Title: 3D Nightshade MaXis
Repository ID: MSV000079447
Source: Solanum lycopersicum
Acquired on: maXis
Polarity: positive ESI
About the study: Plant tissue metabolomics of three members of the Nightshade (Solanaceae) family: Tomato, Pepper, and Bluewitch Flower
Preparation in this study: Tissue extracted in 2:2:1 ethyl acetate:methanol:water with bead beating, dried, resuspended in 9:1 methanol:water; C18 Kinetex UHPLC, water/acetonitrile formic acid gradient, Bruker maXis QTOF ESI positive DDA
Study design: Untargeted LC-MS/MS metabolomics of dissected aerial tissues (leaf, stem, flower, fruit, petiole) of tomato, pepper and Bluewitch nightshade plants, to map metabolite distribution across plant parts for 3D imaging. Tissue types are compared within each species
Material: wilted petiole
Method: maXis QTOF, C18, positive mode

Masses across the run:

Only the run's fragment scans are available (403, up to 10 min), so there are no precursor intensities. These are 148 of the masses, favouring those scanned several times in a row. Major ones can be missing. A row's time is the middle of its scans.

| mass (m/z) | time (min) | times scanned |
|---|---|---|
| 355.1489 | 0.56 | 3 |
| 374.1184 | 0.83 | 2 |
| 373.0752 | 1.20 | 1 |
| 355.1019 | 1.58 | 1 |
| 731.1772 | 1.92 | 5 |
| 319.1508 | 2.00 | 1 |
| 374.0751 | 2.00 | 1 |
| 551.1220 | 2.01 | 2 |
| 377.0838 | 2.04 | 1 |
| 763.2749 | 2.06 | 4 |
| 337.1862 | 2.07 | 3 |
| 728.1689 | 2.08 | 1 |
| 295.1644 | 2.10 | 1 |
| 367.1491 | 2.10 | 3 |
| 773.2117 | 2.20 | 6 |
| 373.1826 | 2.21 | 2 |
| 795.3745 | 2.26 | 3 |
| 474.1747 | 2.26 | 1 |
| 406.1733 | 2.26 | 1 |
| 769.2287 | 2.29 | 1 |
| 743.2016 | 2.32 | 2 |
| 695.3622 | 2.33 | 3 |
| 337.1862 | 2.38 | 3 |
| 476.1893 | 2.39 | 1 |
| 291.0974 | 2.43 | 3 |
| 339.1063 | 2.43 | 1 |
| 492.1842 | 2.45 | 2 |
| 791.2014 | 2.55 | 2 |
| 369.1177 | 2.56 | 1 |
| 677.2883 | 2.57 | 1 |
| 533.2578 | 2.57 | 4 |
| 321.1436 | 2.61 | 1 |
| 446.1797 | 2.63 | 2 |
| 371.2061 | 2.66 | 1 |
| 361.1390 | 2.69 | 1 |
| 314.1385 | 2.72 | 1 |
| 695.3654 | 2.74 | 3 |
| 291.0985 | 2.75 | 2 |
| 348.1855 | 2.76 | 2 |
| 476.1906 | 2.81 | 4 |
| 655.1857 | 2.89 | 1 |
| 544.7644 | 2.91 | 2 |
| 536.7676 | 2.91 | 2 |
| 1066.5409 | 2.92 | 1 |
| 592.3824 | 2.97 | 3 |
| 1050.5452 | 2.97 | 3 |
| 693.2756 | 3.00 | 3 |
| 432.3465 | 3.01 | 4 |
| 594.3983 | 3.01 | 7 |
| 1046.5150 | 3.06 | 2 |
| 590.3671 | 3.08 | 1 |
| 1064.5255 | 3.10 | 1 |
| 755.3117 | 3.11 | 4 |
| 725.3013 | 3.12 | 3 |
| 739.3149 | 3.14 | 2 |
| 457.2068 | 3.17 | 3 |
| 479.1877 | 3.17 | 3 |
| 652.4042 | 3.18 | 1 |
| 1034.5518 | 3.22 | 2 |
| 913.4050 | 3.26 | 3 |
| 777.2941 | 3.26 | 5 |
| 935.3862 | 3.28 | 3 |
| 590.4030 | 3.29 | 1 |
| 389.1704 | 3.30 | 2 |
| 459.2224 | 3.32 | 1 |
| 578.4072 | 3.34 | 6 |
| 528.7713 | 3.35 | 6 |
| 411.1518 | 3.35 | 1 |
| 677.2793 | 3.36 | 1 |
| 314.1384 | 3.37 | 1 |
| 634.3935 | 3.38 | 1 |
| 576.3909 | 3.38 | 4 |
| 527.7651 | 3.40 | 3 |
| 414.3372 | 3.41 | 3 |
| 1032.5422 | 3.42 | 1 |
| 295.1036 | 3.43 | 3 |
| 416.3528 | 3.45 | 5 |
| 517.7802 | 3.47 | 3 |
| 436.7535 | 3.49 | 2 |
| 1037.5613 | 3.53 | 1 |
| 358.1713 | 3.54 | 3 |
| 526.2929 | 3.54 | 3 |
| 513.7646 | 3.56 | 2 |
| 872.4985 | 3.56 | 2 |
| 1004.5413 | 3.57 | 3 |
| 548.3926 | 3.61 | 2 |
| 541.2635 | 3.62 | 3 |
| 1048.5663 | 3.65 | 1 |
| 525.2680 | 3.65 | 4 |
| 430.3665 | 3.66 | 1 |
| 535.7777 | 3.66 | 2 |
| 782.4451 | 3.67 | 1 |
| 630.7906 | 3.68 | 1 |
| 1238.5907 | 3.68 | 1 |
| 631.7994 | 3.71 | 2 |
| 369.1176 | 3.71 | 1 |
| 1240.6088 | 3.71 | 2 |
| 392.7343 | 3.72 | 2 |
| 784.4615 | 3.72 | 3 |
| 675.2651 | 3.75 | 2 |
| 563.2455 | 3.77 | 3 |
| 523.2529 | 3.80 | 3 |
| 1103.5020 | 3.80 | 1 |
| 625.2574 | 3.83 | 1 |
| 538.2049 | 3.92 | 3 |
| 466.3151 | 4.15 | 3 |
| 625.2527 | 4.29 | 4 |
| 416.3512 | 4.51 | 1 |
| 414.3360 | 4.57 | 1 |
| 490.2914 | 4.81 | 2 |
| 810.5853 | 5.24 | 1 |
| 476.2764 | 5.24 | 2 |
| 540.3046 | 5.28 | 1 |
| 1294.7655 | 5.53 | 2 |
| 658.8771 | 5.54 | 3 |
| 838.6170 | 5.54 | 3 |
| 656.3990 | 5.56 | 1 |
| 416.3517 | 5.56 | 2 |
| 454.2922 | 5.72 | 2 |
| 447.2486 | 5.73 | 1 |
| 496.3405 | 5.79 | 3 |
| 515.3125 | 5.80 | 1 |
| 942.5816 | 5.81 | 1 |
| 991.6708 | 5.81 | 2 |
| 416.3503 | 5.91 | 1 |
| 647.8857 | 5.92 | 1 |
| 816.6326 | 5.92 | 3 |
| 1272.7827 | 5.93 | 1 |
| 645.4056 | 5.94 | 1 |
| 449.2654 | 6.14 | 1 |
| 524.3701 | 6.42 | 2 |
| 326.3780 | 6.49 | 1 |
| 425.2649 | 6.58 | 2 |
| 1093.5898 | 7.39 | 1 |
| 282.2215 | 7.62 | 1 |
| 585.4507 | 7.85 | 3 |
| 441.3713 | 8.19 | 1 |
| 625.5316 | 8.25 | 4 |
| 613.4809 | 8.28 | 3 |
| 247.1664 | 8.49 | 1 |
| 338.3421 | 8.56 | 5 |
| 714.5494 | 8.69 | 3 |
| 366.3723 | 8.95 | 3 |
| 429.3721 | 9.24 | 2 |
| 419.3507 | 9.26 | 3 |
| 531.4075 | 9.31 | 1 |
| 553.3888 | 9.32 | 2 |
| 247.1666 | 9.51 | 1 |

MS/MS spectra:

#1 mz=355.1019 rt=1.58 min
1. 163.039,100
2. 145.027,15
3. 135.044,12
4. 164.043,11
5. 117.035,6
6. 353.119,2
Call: Putatively Chlorogenic Acid (C16H18O9, [M+H]+): O=C(C=Cc1ccc(O)c(O)c1)OC1CC(O)(C(=O)O)CC(O)C1O Ambiguous: Cryptochlorogenic acid (O=C(C=Cc1ccc(O)c(O)c1)OC1C(O)CC(O)(C(=O)O)CC1O) fits too. (Organic oxygen compounds / Organooxygen compounds).
Peak formulas, by exact mass: 163.039 C9H7O3+; 135.044 C8H7O2+; 117.035 C8H5O+

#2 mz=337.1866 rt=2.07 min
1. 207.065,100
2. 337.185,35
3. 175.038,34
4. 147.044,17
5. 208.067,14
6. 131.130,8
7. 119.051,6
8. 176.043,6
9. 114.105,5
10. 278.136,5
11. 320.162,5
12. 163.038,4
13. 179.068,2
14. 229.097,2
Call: Tentatively Sinapoylagmatine, COc1cc(C=CC(=O)NCCCCN=C(N)N)cc(OC)c1O (C16H24N4O4, [M+H]+). (p = 0.66). Likely class: Cinnamic acids and derivatives.
Peak formulas, by exact mass: 337.185 C16H25N4O4+ precursor; 320.162 C16H22N3O4+; 207.065 C11H11O4+; 175.038 C8H5N3O2+•; 147.044 C9H7O2+; 131.130 C5H15N4+
Possible structures for C16H24N4O4 [M+H]+ (probability): Sinapoylagmatine, COc1cc(C=CC(=O)NCCCCN=C(N)N)cc(OC)c1O (0.66); none of these (0.34)

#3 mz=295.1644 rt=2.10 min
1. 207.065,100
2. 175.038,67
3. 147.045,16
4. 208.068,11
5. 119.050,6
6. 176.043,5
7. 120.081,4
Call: [M+H]+ of C15H22N2O4, probably Sinapoylputrescine, COc1cc(C=CC(=O)NCCCCN)cc(OC)c1O. (p = 0.77).
Peak formulas, by exact mass: 207.065 C11H11O4+ (piece *C(=O)C=Cc1cc(OC)c(O)c(OC)c1); 147.045 C9H7O2+ coumaroyl acylium; 119.050 C8H7O+
Possible structures for C15H22N2O4 [M+H]+ (probability): Sinapoylputrescine, COc1cc(C=CC(=O)NCCCCN)cc(OC)c1O (0.77); none of these (0.23)

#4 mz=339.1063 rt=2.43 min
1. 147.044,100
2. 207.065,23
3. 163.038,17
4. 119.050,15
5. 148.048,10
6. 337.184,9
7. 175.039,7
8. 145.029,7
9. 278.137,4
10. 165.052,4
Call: [M+H]+ of C16H18O8; a weak lead is 4-P-Coumaroylquinic acid, O=C(C=Cc1ccc(O)cc1)OC1C(O)CC(O)(C(=O)O)CC1O or something close to it. (p = 0.55).
Peak formulas, by exact mass: 207.065 C11H11O4+; 175.039 C10H7O3+; 147.044 C9H7O2+; 145.029 C9H5O2+; 119.050 C8H7O+

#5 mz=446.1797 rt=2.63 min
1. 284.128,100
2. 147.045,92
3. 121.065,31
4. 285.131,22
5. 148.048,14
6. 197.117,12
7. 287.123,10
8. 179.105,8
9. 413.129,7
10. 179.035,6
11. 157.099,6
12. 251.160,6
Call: [M+H]+ of C23H27NO8; a weak lead is O=C(C=Cc1ccc(OC2OC(CO)C(O)C(O)C2O)cc1)NCCc1ccc(O)cc1 or something close to it. (p = 0.52). Likely class: Organooxygen compounds.
Peak formulas, by exact mass: 284.128 C17H18NO3+; 197.117 C11H17O3+; 179.035 C9H7O4+; 147.045 C9H7O2+; 121.065 C8H9O+

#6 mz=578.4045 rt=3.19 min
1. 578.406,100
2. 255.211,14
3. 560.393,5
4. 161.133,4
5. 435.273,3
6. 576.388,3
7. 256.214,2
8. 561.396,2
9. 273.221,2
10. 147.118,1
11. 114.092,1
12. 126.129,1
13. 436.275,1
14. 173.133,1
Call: [M+H]+ of C33H55NO7; probably CC1CCC2(NC1)OC1CC3C4CCC5CC(OC6OC(CO)C(O)C(O)C6O)CCC5(C)C4CCC3(C)C1C2C or a near isomer. (p = 0.71). Likely class: Steroids and steroid derivatives.
Peak formulas, by exact mass: 578.406 C33H56NO7+ precursor; 560.393 C33H54NO6+; 435.273 C25H39O6+; 273.221 C19H29O+; 255.211 C19H27+; 173.133 C13H17+; 161.133 C12H17+; 147.118 C11H15+; 126.129 C8H16N+; 114.092 C6H12NO+

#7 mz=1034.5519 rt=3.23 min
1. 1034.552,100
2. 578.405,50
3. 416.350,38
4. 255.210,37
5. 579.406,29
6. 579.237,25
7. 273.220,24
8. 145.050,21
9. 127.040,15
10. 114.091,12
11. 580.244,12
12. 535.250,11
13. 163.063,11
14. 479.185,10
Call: Tomatine, CC1CCC2(NC1)OC1CC3C4CCC5CC(OC6OC(CO)C(OC7OC(CO)C(O)C(OC8OCC(O)C(O)C8O)C7OC7OC(CO)C(O)C(O)C7O)C(O)C6O)CCC5(C)C4CCC3(C)C1C2C or a close isomer (C50H83NO21, [M+H]+). (p = 0.96). Likely class: Steroids and steroid derivatives.
Peak formulas, by exact mass: 1034.552 C50H84NO21+ precursor; 580.244 C21H42NO17+; 579.406 C37H55O5+; 578.405 C33H56NO7+; 479.185 C31H27O5+; 273.220 C19H29O+; 163.063 C9H9NO2+•; 145.050 C6H9O4+; 127.040 C6H7O3+; 114.091 C6H12NO+
Possible structures for C50H83NO21 [M+H]+ (probability): Tomatine, CC1CCC2(NC1)OC1CC3C4CCC5CC(OC6OC(CO)C(OC7OC(CO)C(O)C(OC8OCC(O)C(O)C8O)C7OC7OC(CO)C(O)C(O)C7O)C(O)C6O)CCC5(C)C4CCC3(C)C1C2C (0.44); CC1CCC2(NC1)OC1CC3C4CCC5CC(OC6OC(CO)C(OC7OC(CO)C(OC8OCC(O)C(O)C8O)C(O)C7OC7OC(CO)C(O)C(O)C7O)C(O)C6O)CCC5(C)C4CCC3(C)C1C2C (0.07); none of these (0.49)

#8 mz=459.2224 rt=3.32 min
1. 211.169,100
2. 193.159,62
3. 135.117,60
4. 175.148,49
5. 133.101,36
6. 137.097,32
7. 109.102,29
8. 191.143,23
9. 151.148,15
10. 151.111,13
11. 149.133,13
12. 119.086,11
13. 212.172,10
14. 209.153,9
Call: [M+H]+ of C22H34O10; a weak lead is CC1=CC(=O)CC(C)(C)C1CCC(C)OC1OC(COC(=O)CC(=O)O)C(O)C(O)C1O or something close to it. (p = 0.67). Likely class: Fatty Acyls.
Peak formulas, by exact mass: 211.169 C13H23O2+; 193.159 C13H21O+; 191.143 C13H19O+; 175.148 C13H19+; 151.148 C11H19+; 151.111 C10H15O+; 149.133 C11H17+; 137.097 C9H13O+; 135.117 C10H15+; 133.101 C10H13+; 119.086 C9H11+; 109.102 C8H13+

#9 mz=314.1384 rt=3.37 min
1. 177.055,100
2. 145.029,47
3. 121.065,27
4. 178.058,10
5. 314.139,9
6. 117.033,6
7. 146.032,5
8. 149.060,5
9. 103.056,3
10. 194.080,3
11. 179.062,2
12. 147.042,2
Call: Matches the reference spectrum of feruloyltyramine. Formula C18H19NO4, ion [M+H]+, structure C(=CC(O)=NCCc1ccc(O)cc1)c1ccc(O)c(OC)c1. Belongs to Phenols.
Peak formulas, by exact mass: 314.139 C18H20NO4+ precursor; 177.055 C10H9O3+; 149.060 C9H9O2+ (piece *C=Cc1ccc(O)c(OC)c1); 145.029 C9H5O2+; 121.065 C8H9O+ (piece *CCc1ccc(O)cc1); 117.033 C8H5O+

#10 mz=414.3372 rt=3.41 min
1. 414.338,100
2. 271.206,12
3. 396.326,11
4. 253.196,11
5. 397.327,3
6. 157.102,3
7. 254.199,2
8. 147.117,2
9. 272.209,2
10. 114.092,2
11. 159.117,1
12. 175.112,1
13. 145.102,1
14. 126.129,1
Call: Level 2: Solasodine | C27H43NO2 | [M+H]+ | CC1CCC2(NC1)OC1CC3C4CC=C5CC(O)CCC5(C)C4CCC3(C)C1C2C A positional isomer or stereoisomer could give the same spectrum. Belongs to Lipids and lipid-like molecules > Steroids and steroid derivatives.
Peak formulas, by exact mass: 414.338 C27H44NO2+ precursor; 396.326 C27H42NO+; 271.206 C19H27O+; 253.196 C19H25+; 175.112 C12H15O+; 159.117 C12H15+; 157.102 C12H13+; 147.117 C11H15+; 126.129 C8H16N+

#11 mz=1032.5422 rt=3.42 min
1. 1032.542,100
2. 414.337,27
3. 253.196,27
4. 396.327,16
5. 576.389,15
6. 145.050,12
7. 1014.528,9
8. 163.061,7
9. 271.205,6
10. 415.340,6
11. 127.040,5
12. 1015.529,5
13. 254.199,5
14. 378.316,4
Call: [M+H]+ of C50H81NO21; probably Dehydrotomatine, CC1CCC2(NC1)OC1CC3C4CC=C5CC(OC6OC(CO)C(OC7OC(CO)C(O)C(OC8OCC(O)C(O)C8O)C7OC7OC(CO)C(O)C(O)C7O)C(O)C6O)CCC5(C)C4CCC3(C)C1C2C or a near isomer. (p = 0.76). Likely class: Steroids and steroid derivatives.
Peak formulas, by exact mass: 1032.542 C50H82NO21+ precursor; 1014.528 C50H80NO20+; 576.389 C33H54NO7+; 414.337 C27H44NO2+; 396.327 C27H42NO+; 378.316 C27H40N+; 271.205 C19H27O+; 253.196 C19H25+; 163.061 C6H11O5+; 145.050 C6H9O4+; 127.040 C6H7O3+
Possible structures for C50H81NO21 [M+H]+ (probability): Dehydrotomatine, CC1CCC2(NC1)OC1CC3C4CC=C5CC(OC6OC(CO)C(OC7OC(CO)C(O)C(OC8OCC(O)C(O)C8O)C7OC7OC(CO)C(O)C(O)C7O)C(O)C6O)CCC5(C)C4CCC3(C)C1C2C (0.44); none of these (0.56)

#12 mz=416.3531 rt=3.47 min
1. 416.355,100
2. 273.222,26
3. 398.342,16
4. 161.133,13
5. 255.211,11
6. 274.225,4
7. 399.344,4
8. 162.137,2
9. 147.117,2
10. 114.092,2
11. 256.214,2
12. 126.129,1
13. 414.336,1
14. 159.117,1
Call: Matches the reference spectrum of Tomatidine. Formula C27H45NO2, ion [M+H]+, structure CC1CCC2(NC1)OC1CC3C4CCC5CC(O)CCC5(C)C4CCC3(C)C1C2C. Class: Steroids and steroid derivatives.
Peak formulas, by exact mass: 416.355 C27H46NO2+ precursor; 398.342 C27H44NO+; 273.222 C19H29O+; 255.211 C19H27+; 161.133 C12H17+; 159.117 C12H15+; 147.117 C11H15+; 126.129 C8H16N+; 114.092 C6H12NO+

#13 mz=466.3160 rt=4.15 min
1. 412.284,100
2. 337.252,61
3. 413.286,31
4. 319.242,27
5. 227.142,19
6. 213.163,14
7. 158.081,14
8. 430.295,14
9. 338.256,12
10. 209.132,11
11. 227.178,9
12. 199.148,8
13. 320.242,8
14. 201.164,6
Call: [M+H]+ of glycocholic acid (C26H43NO6); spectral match. CC(CCC(=O)NCC(=O)O)C1CCC2C3C(O)CC4CC(O)CCC4(C)C3CC(O)C12C. (Steroids and steroid derivatives).
Peak formulas, by exact mass: 430.295 C26H40NO4+; 412.284 C26H38NO3+; 337.252 C24H33O+; 319.242 C24H31+; 213.163 C16H21+; 201.164 C15H21+; 199.148 C15H19+; 158.081 C7H12NO3+ (piece *C(C)CCC(=O)NCC(=O)O)

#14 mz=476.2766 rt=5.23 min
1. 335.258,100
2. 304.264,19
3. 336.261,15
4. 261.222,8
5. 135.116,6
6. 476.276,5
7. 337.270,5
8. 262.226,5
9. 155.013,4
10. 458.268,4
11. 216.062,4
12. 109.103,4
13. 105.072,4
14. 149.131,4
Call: lysophosphatidylethanolamine; LPE 18:3; C23H42NO7P; [M+H]+. Double-bond position and branching are not determined.
Peak formulas, by exact mass: 476.276 C23H43NO7P+ precursor; 458.268 C23H41NO6P+; 335.258 C21H35O3+; 304.264 C20H34NO+; 261.222 C18H29O+; 135.116 C10H15+

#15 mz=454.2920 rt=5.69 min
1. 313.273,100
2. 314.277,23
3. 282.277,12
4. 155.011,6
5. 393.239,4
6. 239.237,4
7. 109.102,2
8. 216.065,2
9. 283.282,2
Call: [M+H]+ of LPE 16:0, C21H44NO7P (rule-based lipid annotation).
Peak formulas, by exact mass: 393.239 C19H38O6P+; 313.273 C19H37O3+; 155.011 C3H8O5P+

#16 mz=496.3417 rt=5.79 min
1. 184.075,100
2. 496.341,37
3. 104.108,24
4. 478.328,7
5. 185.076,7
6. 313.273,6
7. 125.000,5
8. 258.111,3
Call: Lipid: LPC 16:0 (C24H50NO7P, [M+H]+).
Peak formulas, by exact mass: 496.341 C24H51NO7P+ precursor; 478.328 C24H49NO6P+; 313.273 C19H37O3+; 125.000 C2H6O4P+

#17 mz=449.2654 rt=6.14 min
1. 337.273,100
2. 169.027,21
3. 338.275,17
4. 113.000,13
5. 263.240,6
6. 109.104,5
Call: [M+H]+ of C22H41O7P; a weak lead is CCCCCC=CCC=CCCCCCCCC(=O)OCC(O)COP(=O)(O)OC or something close to it. (p = 0.60). Likely class: Glycerophospholipids.
Peak formulas, by exact mass: 337.273 C21H37O3+; 169.027 C4H10O5P+; 113.000 CH6O4P+

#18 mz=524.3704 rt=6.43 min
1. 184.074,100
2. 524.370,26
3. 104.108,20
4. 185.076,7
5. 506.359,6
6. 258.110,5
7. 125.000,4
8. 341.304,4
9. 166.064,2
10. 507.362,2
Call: [M+H]+ of LPC 18:0, C26H54NO7P (rule-based lipid annotation). Branching and the place of the chain on the backbone are not determined.
Peak formulas, by exact mass: 524.370 C26H55NO7P+ precursor; 506.359 C26H53NO6P+; 258.110 C8H21NO6P+; 184.074 C5H15NO4P+; 125.000 C2H6O4P+; 104.108 C5H14NO+

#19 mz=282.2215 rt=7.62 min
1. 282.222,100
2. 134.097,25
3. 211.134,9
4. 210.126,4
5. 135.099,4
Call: [M+H]+ of C20H27N; probably DBDPA, CC(C)(C)c1ccc(Nc2ccc(C(C)(C)C)cc2)cc1 or a near isomer. (p = 0.73). Likely class: Benzene and substituted derivatives. This scan alone may not settle the call.
Peak formulas, by exact mass: 282.222 C20H28N+ precursor; 134.097 C9H12N+
Possible structures for C20H27N [M+H]+ (probability): DBDPA, CC(C)(C)c1ccc(Nc2ccc(C(C)(C)C)cc2)cc1 (0.47); N-phenyl-4-(2,4,4-trimethylpentan-2-yl)aniline, CC(C)(C)CC(C)(C)c1ccc(Nc2ccccc2)cc1 (0.22); none of these (0.31)

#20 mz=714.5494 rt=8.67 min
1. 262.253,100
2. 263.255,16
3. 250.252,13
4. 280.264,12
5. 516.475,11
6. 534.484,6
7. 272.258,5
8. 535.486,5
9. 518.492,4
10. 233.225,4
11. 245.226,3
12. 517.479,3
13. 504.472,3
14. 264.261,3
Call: Tentatively the lipid HexCer 34:2;O3 (C40H75NO9, [M+H]+). (p = 0.53).
Peak formulas, by exact mass: 535.486 C38H63O+; 518.492 C34H64NO2+; 280.264 C18H34NO+; 272.258 C16H34NO2+; 262.253 C18H32N+

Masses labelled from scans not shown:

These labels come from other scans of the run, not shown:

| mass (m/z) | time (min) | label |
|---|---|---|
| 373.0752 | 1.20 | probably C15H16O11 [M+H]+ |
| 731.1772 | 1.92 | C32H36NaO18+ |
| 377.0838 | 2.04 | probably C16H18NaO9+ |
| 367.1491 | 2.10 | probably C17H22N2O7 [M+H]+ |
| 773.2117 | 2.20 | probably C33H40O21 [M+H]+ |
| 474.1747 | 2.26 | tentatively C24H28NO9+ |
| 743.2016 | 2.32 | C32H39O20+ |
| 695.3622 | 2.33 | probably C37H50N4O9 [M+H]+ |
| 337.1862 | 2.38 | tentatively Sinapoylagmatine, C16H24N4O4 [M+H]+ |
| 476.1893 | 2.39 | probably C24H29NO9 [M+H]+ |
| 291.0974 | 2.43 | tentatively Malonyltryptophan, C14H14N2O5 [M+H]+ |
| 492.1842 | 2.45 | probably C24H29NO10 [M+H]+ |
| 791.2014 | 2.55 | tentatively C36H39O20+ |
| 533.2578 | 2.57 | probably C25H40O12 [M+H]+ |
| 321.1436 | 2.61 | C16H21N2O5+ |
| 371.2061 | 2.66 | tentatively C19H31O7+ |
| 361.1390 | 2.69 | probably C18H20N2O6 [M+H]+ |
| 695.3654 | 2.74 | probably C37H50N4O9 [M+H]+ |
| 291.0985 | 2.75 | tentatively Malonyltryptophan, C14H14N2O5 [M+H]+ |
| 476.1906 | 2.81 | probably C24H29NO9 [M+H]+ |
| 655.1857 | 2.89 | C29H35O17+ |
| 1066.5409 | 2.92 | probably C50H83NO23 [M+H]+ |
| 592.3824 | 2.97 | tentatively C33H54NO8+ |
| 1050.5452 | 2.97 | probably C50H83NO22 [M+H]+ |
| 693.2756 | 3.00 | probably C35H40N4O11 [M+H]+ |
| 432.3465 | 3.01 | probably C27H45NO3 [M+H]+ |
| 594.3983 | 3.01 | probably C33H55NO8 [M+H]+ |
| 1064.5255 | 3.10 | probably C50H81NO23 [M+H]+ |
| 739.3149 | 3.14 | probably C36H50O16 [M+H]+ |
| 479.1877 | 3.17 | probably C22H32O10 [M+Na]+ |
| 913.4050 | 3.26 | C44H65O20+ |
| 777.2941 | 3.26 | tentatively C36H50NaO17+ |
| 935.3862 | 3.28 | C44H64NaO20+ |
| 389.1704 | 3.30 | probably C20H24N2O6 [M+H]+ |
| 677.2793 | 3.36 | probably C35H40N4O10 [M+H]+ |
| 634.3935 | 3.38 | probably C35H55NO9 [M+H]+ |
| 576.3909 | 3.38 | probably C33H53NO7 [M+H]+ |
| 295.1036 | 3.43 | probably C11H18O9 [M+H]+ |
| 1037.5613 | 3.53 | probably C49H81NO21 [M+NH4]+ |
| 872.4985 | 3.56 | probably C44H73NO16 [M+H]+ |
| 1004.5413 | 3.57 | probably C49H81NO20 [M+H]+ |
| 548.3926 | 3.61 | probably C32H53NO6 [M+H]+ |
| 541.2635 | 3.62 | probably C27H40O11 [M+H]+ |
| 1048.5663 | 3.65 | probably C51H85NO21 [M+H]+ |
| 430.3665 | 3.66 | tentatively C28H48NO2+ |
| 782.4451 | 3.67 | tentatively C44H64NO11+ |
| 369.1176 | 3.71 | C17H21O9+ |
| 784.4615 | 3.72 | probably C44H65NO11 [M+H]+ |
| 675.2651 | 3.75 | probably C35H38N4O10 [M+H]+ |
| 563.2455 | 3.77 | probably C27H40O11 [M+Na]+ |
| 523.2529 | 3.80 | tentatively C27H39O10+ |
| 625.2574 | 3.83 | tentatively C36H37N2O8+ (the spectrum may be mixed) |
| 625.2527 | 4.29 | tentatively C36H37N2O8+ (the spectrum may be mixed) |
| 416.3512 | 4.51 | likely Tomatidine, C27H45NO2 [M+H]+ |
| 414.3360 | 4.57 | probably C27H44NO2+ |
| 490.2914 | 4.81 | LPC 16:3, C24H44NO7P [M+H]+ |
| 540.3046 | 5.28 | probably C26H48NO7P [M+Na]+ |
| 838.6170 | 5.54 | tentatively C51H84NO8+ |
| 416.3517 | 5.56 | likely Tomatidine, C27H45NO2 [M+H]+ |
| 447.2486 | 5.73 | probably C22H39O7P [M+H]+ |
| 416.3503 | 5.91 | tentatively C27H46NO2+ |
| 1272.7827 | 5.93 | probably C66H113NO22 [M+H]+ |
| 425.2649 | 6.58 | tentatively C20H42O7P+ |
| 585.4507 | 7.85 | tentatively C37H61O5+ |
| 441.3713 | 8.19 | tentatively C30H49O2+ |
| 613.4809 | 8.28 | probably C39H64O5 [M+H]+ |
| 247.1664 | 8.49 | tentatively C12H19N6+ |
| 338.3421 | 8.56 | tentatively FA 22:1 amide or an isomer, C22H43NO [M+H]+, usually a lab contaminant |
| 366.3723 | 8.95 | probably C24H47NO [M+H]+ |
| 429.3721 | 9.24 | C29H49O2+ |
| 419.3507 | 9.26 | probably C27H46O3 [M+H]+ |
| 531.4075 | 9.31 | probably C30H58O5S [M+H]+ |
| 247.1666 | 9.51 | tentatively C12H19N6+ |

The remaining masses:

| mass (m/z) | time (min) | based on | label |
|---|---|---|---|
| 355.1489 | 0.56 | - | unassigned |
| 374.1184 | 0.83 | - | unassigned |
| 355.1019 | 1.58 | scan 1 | putatively Chlorogenic Acid or an isomer, C16H18O9 [M+H]+ |
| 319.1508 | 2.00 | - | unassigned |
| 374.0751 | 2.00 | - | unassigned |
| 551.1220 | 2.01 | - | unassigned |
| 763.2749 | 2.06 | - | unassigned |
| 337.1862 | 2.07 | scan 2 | tentatively Sinapoylagmatine, C16H24N4O4 [M+H]+ |
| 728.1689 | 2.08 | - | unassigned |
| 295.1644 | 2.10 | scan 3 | likely Sinapoylputrescine, C15H22N2O4 [M+H]+ |
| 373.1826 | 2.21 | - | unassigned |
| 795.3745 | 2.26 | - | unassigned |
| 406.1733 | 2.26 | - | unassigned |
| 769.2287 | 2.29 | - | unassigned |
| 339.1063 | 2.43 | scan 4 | tentatively 4-P-Coumaroylquinic acid or an isomer, C16H18O8 [M+H]+ |
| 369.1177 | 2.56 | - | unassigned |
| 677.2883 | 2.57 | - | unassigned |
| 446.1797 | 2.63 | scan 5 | tentatively O=C(C=Cc1ccc(OC2OC(CO)C(O)C(O)C2O)cc1)NCCc1ccc(O)cc1 or an isomer, C23H27NO8 [M+H]+ |
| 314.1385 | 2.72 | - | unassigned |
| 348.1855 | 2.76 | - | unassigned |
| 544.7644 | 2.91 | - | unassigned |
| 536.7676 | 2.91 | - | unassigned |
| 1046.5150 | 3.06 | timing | probably [M+H-H2O]+ of the molecule that gives 1064.5255 (C50H81NO23) |
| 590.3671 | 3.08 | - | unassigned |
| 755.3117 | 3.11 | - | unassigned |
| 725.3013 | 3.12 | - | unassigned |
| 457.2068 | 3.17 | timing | probably [M+H]+ of the molecule that gives 479.1877 (C22H32O10) |
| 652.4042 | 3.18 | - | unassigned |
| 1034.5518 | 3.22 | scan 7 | Tomatine or an isomer, C50H83NO21 [M+H]+ |
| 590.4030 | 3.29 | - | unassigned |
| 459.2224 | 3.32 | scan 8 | tentatively CC1=CC(=O)CC(C)(C)C1CCC(C)OC1OC(COC(=O)CC(=O)O)C(O)C(O)C1O or an isomer, C22H34O10 [M+H]+ |
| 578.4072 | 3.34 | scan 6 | likely CC1CCC2(NC1)OC1CC3C4CCC5CC(OC6OC(CO)C(O)C(O)C6O)CCC5(C)C4CCC3(C)C1C2C or an isomer, C33H55NO7 [M+H]+ |
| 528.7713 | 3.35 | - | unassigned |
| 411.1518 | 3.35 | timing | probably [M+Na]+ of the molecule that gives 389.1704 (C20H24N2O6) |
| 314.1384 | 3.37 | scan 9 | putatively feruloyltyramine, C18H19NO4 [M+H]+ |
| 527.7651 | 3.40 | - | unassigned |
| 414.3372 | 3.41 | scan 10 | putatively Solasodine, C27H43NO2 [M+H]+ |
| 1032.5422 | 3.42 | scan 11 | likely Dehydrotomatine or an isomer, C50H81NO21 [M+H]+ |
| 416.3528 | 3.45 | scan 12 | putatively Tomatidine, C27H45NO2 [M+H]+ |
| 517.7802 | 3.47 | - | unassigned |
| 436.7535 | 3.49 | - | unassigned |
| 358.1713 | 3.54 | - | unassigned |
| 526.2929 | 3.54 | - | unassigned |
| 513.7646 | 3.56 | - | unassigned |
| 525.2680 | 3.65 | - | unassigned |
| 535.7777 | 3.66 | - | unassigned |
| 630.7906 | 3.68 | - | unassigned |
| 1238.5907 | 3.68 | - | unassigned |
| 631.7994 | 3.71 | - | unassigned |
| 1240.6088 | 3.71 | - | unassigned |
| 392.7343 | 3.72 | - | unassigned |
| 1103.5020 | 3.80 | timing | probably [2M+Na]+ of the molecule that gives 563.2455 (C27H40O11) |
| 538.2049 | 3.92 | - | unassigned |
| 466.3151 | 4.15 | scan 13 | putatively glycocholic acid, C26H43NO6 [M+H]+ |
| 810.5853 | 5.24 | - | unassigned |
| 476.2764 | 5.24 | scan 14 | LPE 18:3, C23H42NO7P [M+H]+ |
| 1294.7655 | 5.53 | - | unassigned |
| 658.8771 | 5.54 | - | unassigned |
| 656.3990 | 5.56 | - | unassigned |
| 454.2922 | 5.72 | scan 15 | LPE 16:0, C21H44NO7P [M+H]+ |
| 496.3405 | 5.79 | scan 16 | LPC 16:0, C24H50NO7P [M+H]+ |
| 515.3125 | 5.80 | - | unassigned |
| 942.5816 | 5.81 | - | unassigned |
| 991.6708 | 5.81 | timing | probably [2M+H]+ of the molecule that gives 496.3405 (LPC 16:0) |
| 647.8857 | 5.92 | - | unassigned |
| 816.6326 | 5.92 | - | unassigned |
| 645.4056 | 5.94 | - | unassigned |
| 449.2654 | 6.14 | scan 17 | tentatively CCCCCC=CCC=CCCCCCCCC(=O)OCC(O)COP(=O)(O)OC or an isomer, C22H41O7P [M+H]+ |
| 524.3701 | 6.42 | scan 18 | LPC 18:0, C26H54NO7P [M+H]+ |
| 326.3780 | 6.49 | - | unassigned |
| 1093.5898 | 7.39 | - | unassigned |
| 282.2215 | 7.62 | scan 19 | likely DBDPA or an isomer, C20H27N [M+H]+, usually a lab contaminant |
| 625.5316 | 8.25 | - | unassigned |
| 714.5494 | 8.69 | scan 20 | tentatively HexCer 34:2;O3, C40H75NO9 [M+H]+ |
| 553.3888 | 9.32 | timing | probably [M+Na]+ of the molecule that gives 531.4075 (C30H58O5S) |

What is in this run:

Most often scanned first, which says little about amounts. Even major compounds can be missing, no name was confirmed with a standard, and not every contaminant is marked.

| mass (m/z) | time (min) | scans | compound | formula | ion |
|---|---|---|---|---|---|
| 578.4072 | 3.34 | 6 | likely CC1CCC2(NC1)OC1CC3C4CCC5CC(OC6OC(CO)C(O)C(O)C6O)CCC5(C)C4CCC3(C)C1C2C or an isomer | C33H55NO7 | [M+H]+ |
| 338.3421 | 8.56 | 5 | tentatively FA 22:1 amide or an isomer, usually a lab contaminant | C22H43NO | [M+H]+ |
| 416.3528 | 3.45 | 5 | putatively Tomatidine | C27H45NO2 | [M+H]+ |
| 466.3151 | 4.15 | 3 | putatively glycocholic acid | C26H43NO6 | [M+H]+ |
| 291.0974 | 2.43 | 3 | tentatively Malonyltryptophan | C14H14N2O5 | [M+H]+ |
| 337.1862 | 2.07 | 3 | tentatively Sinapoylagmatine | C16H24N4O4 | [M+H]+ |
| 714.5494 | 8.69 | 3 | tentatively HexCer 34:2;O3 | C40H75NO9 | [M+H]+ |
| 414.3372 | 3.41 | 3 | putatively Solasodine | C27H43NO2 | [M+H]+ |
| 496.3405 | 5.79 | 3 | LPC 16:0 | C24H50NO7P | [M+H]+ |
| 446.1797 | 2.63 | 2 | tentatively O=C(C=Cc1ccc(OC2OC(CO)C(O)C(O)C2O)cc1)NCCc1ccc(O)cc1 or an isomer | C23H27NO8 | [M+H]+ |
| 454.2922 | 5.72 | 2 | LPE 16:0 | C21H44NO7P | [M+H]+ |
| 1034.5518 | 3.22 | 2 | Tomatine or an isomer | C50H83NO21 | [M+H]+ |
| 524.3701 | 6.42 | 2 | LPC 18:0 | C26H54NO7P | [M+H]+ |
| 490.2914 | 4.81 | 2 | LPC 16:3 | C24H44NO7P | [M+H]+ |
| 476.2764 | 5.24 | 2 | LPE 18:3 | C23H42NO7P | [M+H]+ |
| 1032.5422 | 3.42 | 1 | likely Dehydrotomatine or an isomer | C50H81NO21 | [M+H]+ |
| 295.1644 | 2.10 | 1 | likely Sinapoylputrescine | C15H22N2O4 | [M+H]+ |
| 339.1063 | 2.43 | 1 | tentatively 4-P-Coumaroylquinic acid or an isomer | C16H18O8 | [M+H]+ |
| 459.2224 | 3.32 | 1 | tentatively CC1=CC(=O)CC(C)(C)C1CCC(C)OC1OC(COC(=O)CC(=O)O)C(O)C(O)C1O or an isomer | C22H34O10 | [M+H]+ |
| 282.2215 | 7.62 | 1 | likely DBDPA or an isomer, usually a lab contaminant | C20H27N | [M+H]+ |
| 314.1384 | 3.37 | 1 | putatively feruloyltyramine | C18H19NO4 | [M+H]+ |
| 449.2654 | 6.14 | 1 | tentatively CCCCCC=CCC=CCCCCCCCC(=O)OCC(O)COP(=O)(O)OC or an isomer | C22H41O7P | [M+H]+ |
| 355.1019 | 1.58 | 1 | putatively Chlorogenic Acid or an isomer | C16H18O9 | [M+H]+ |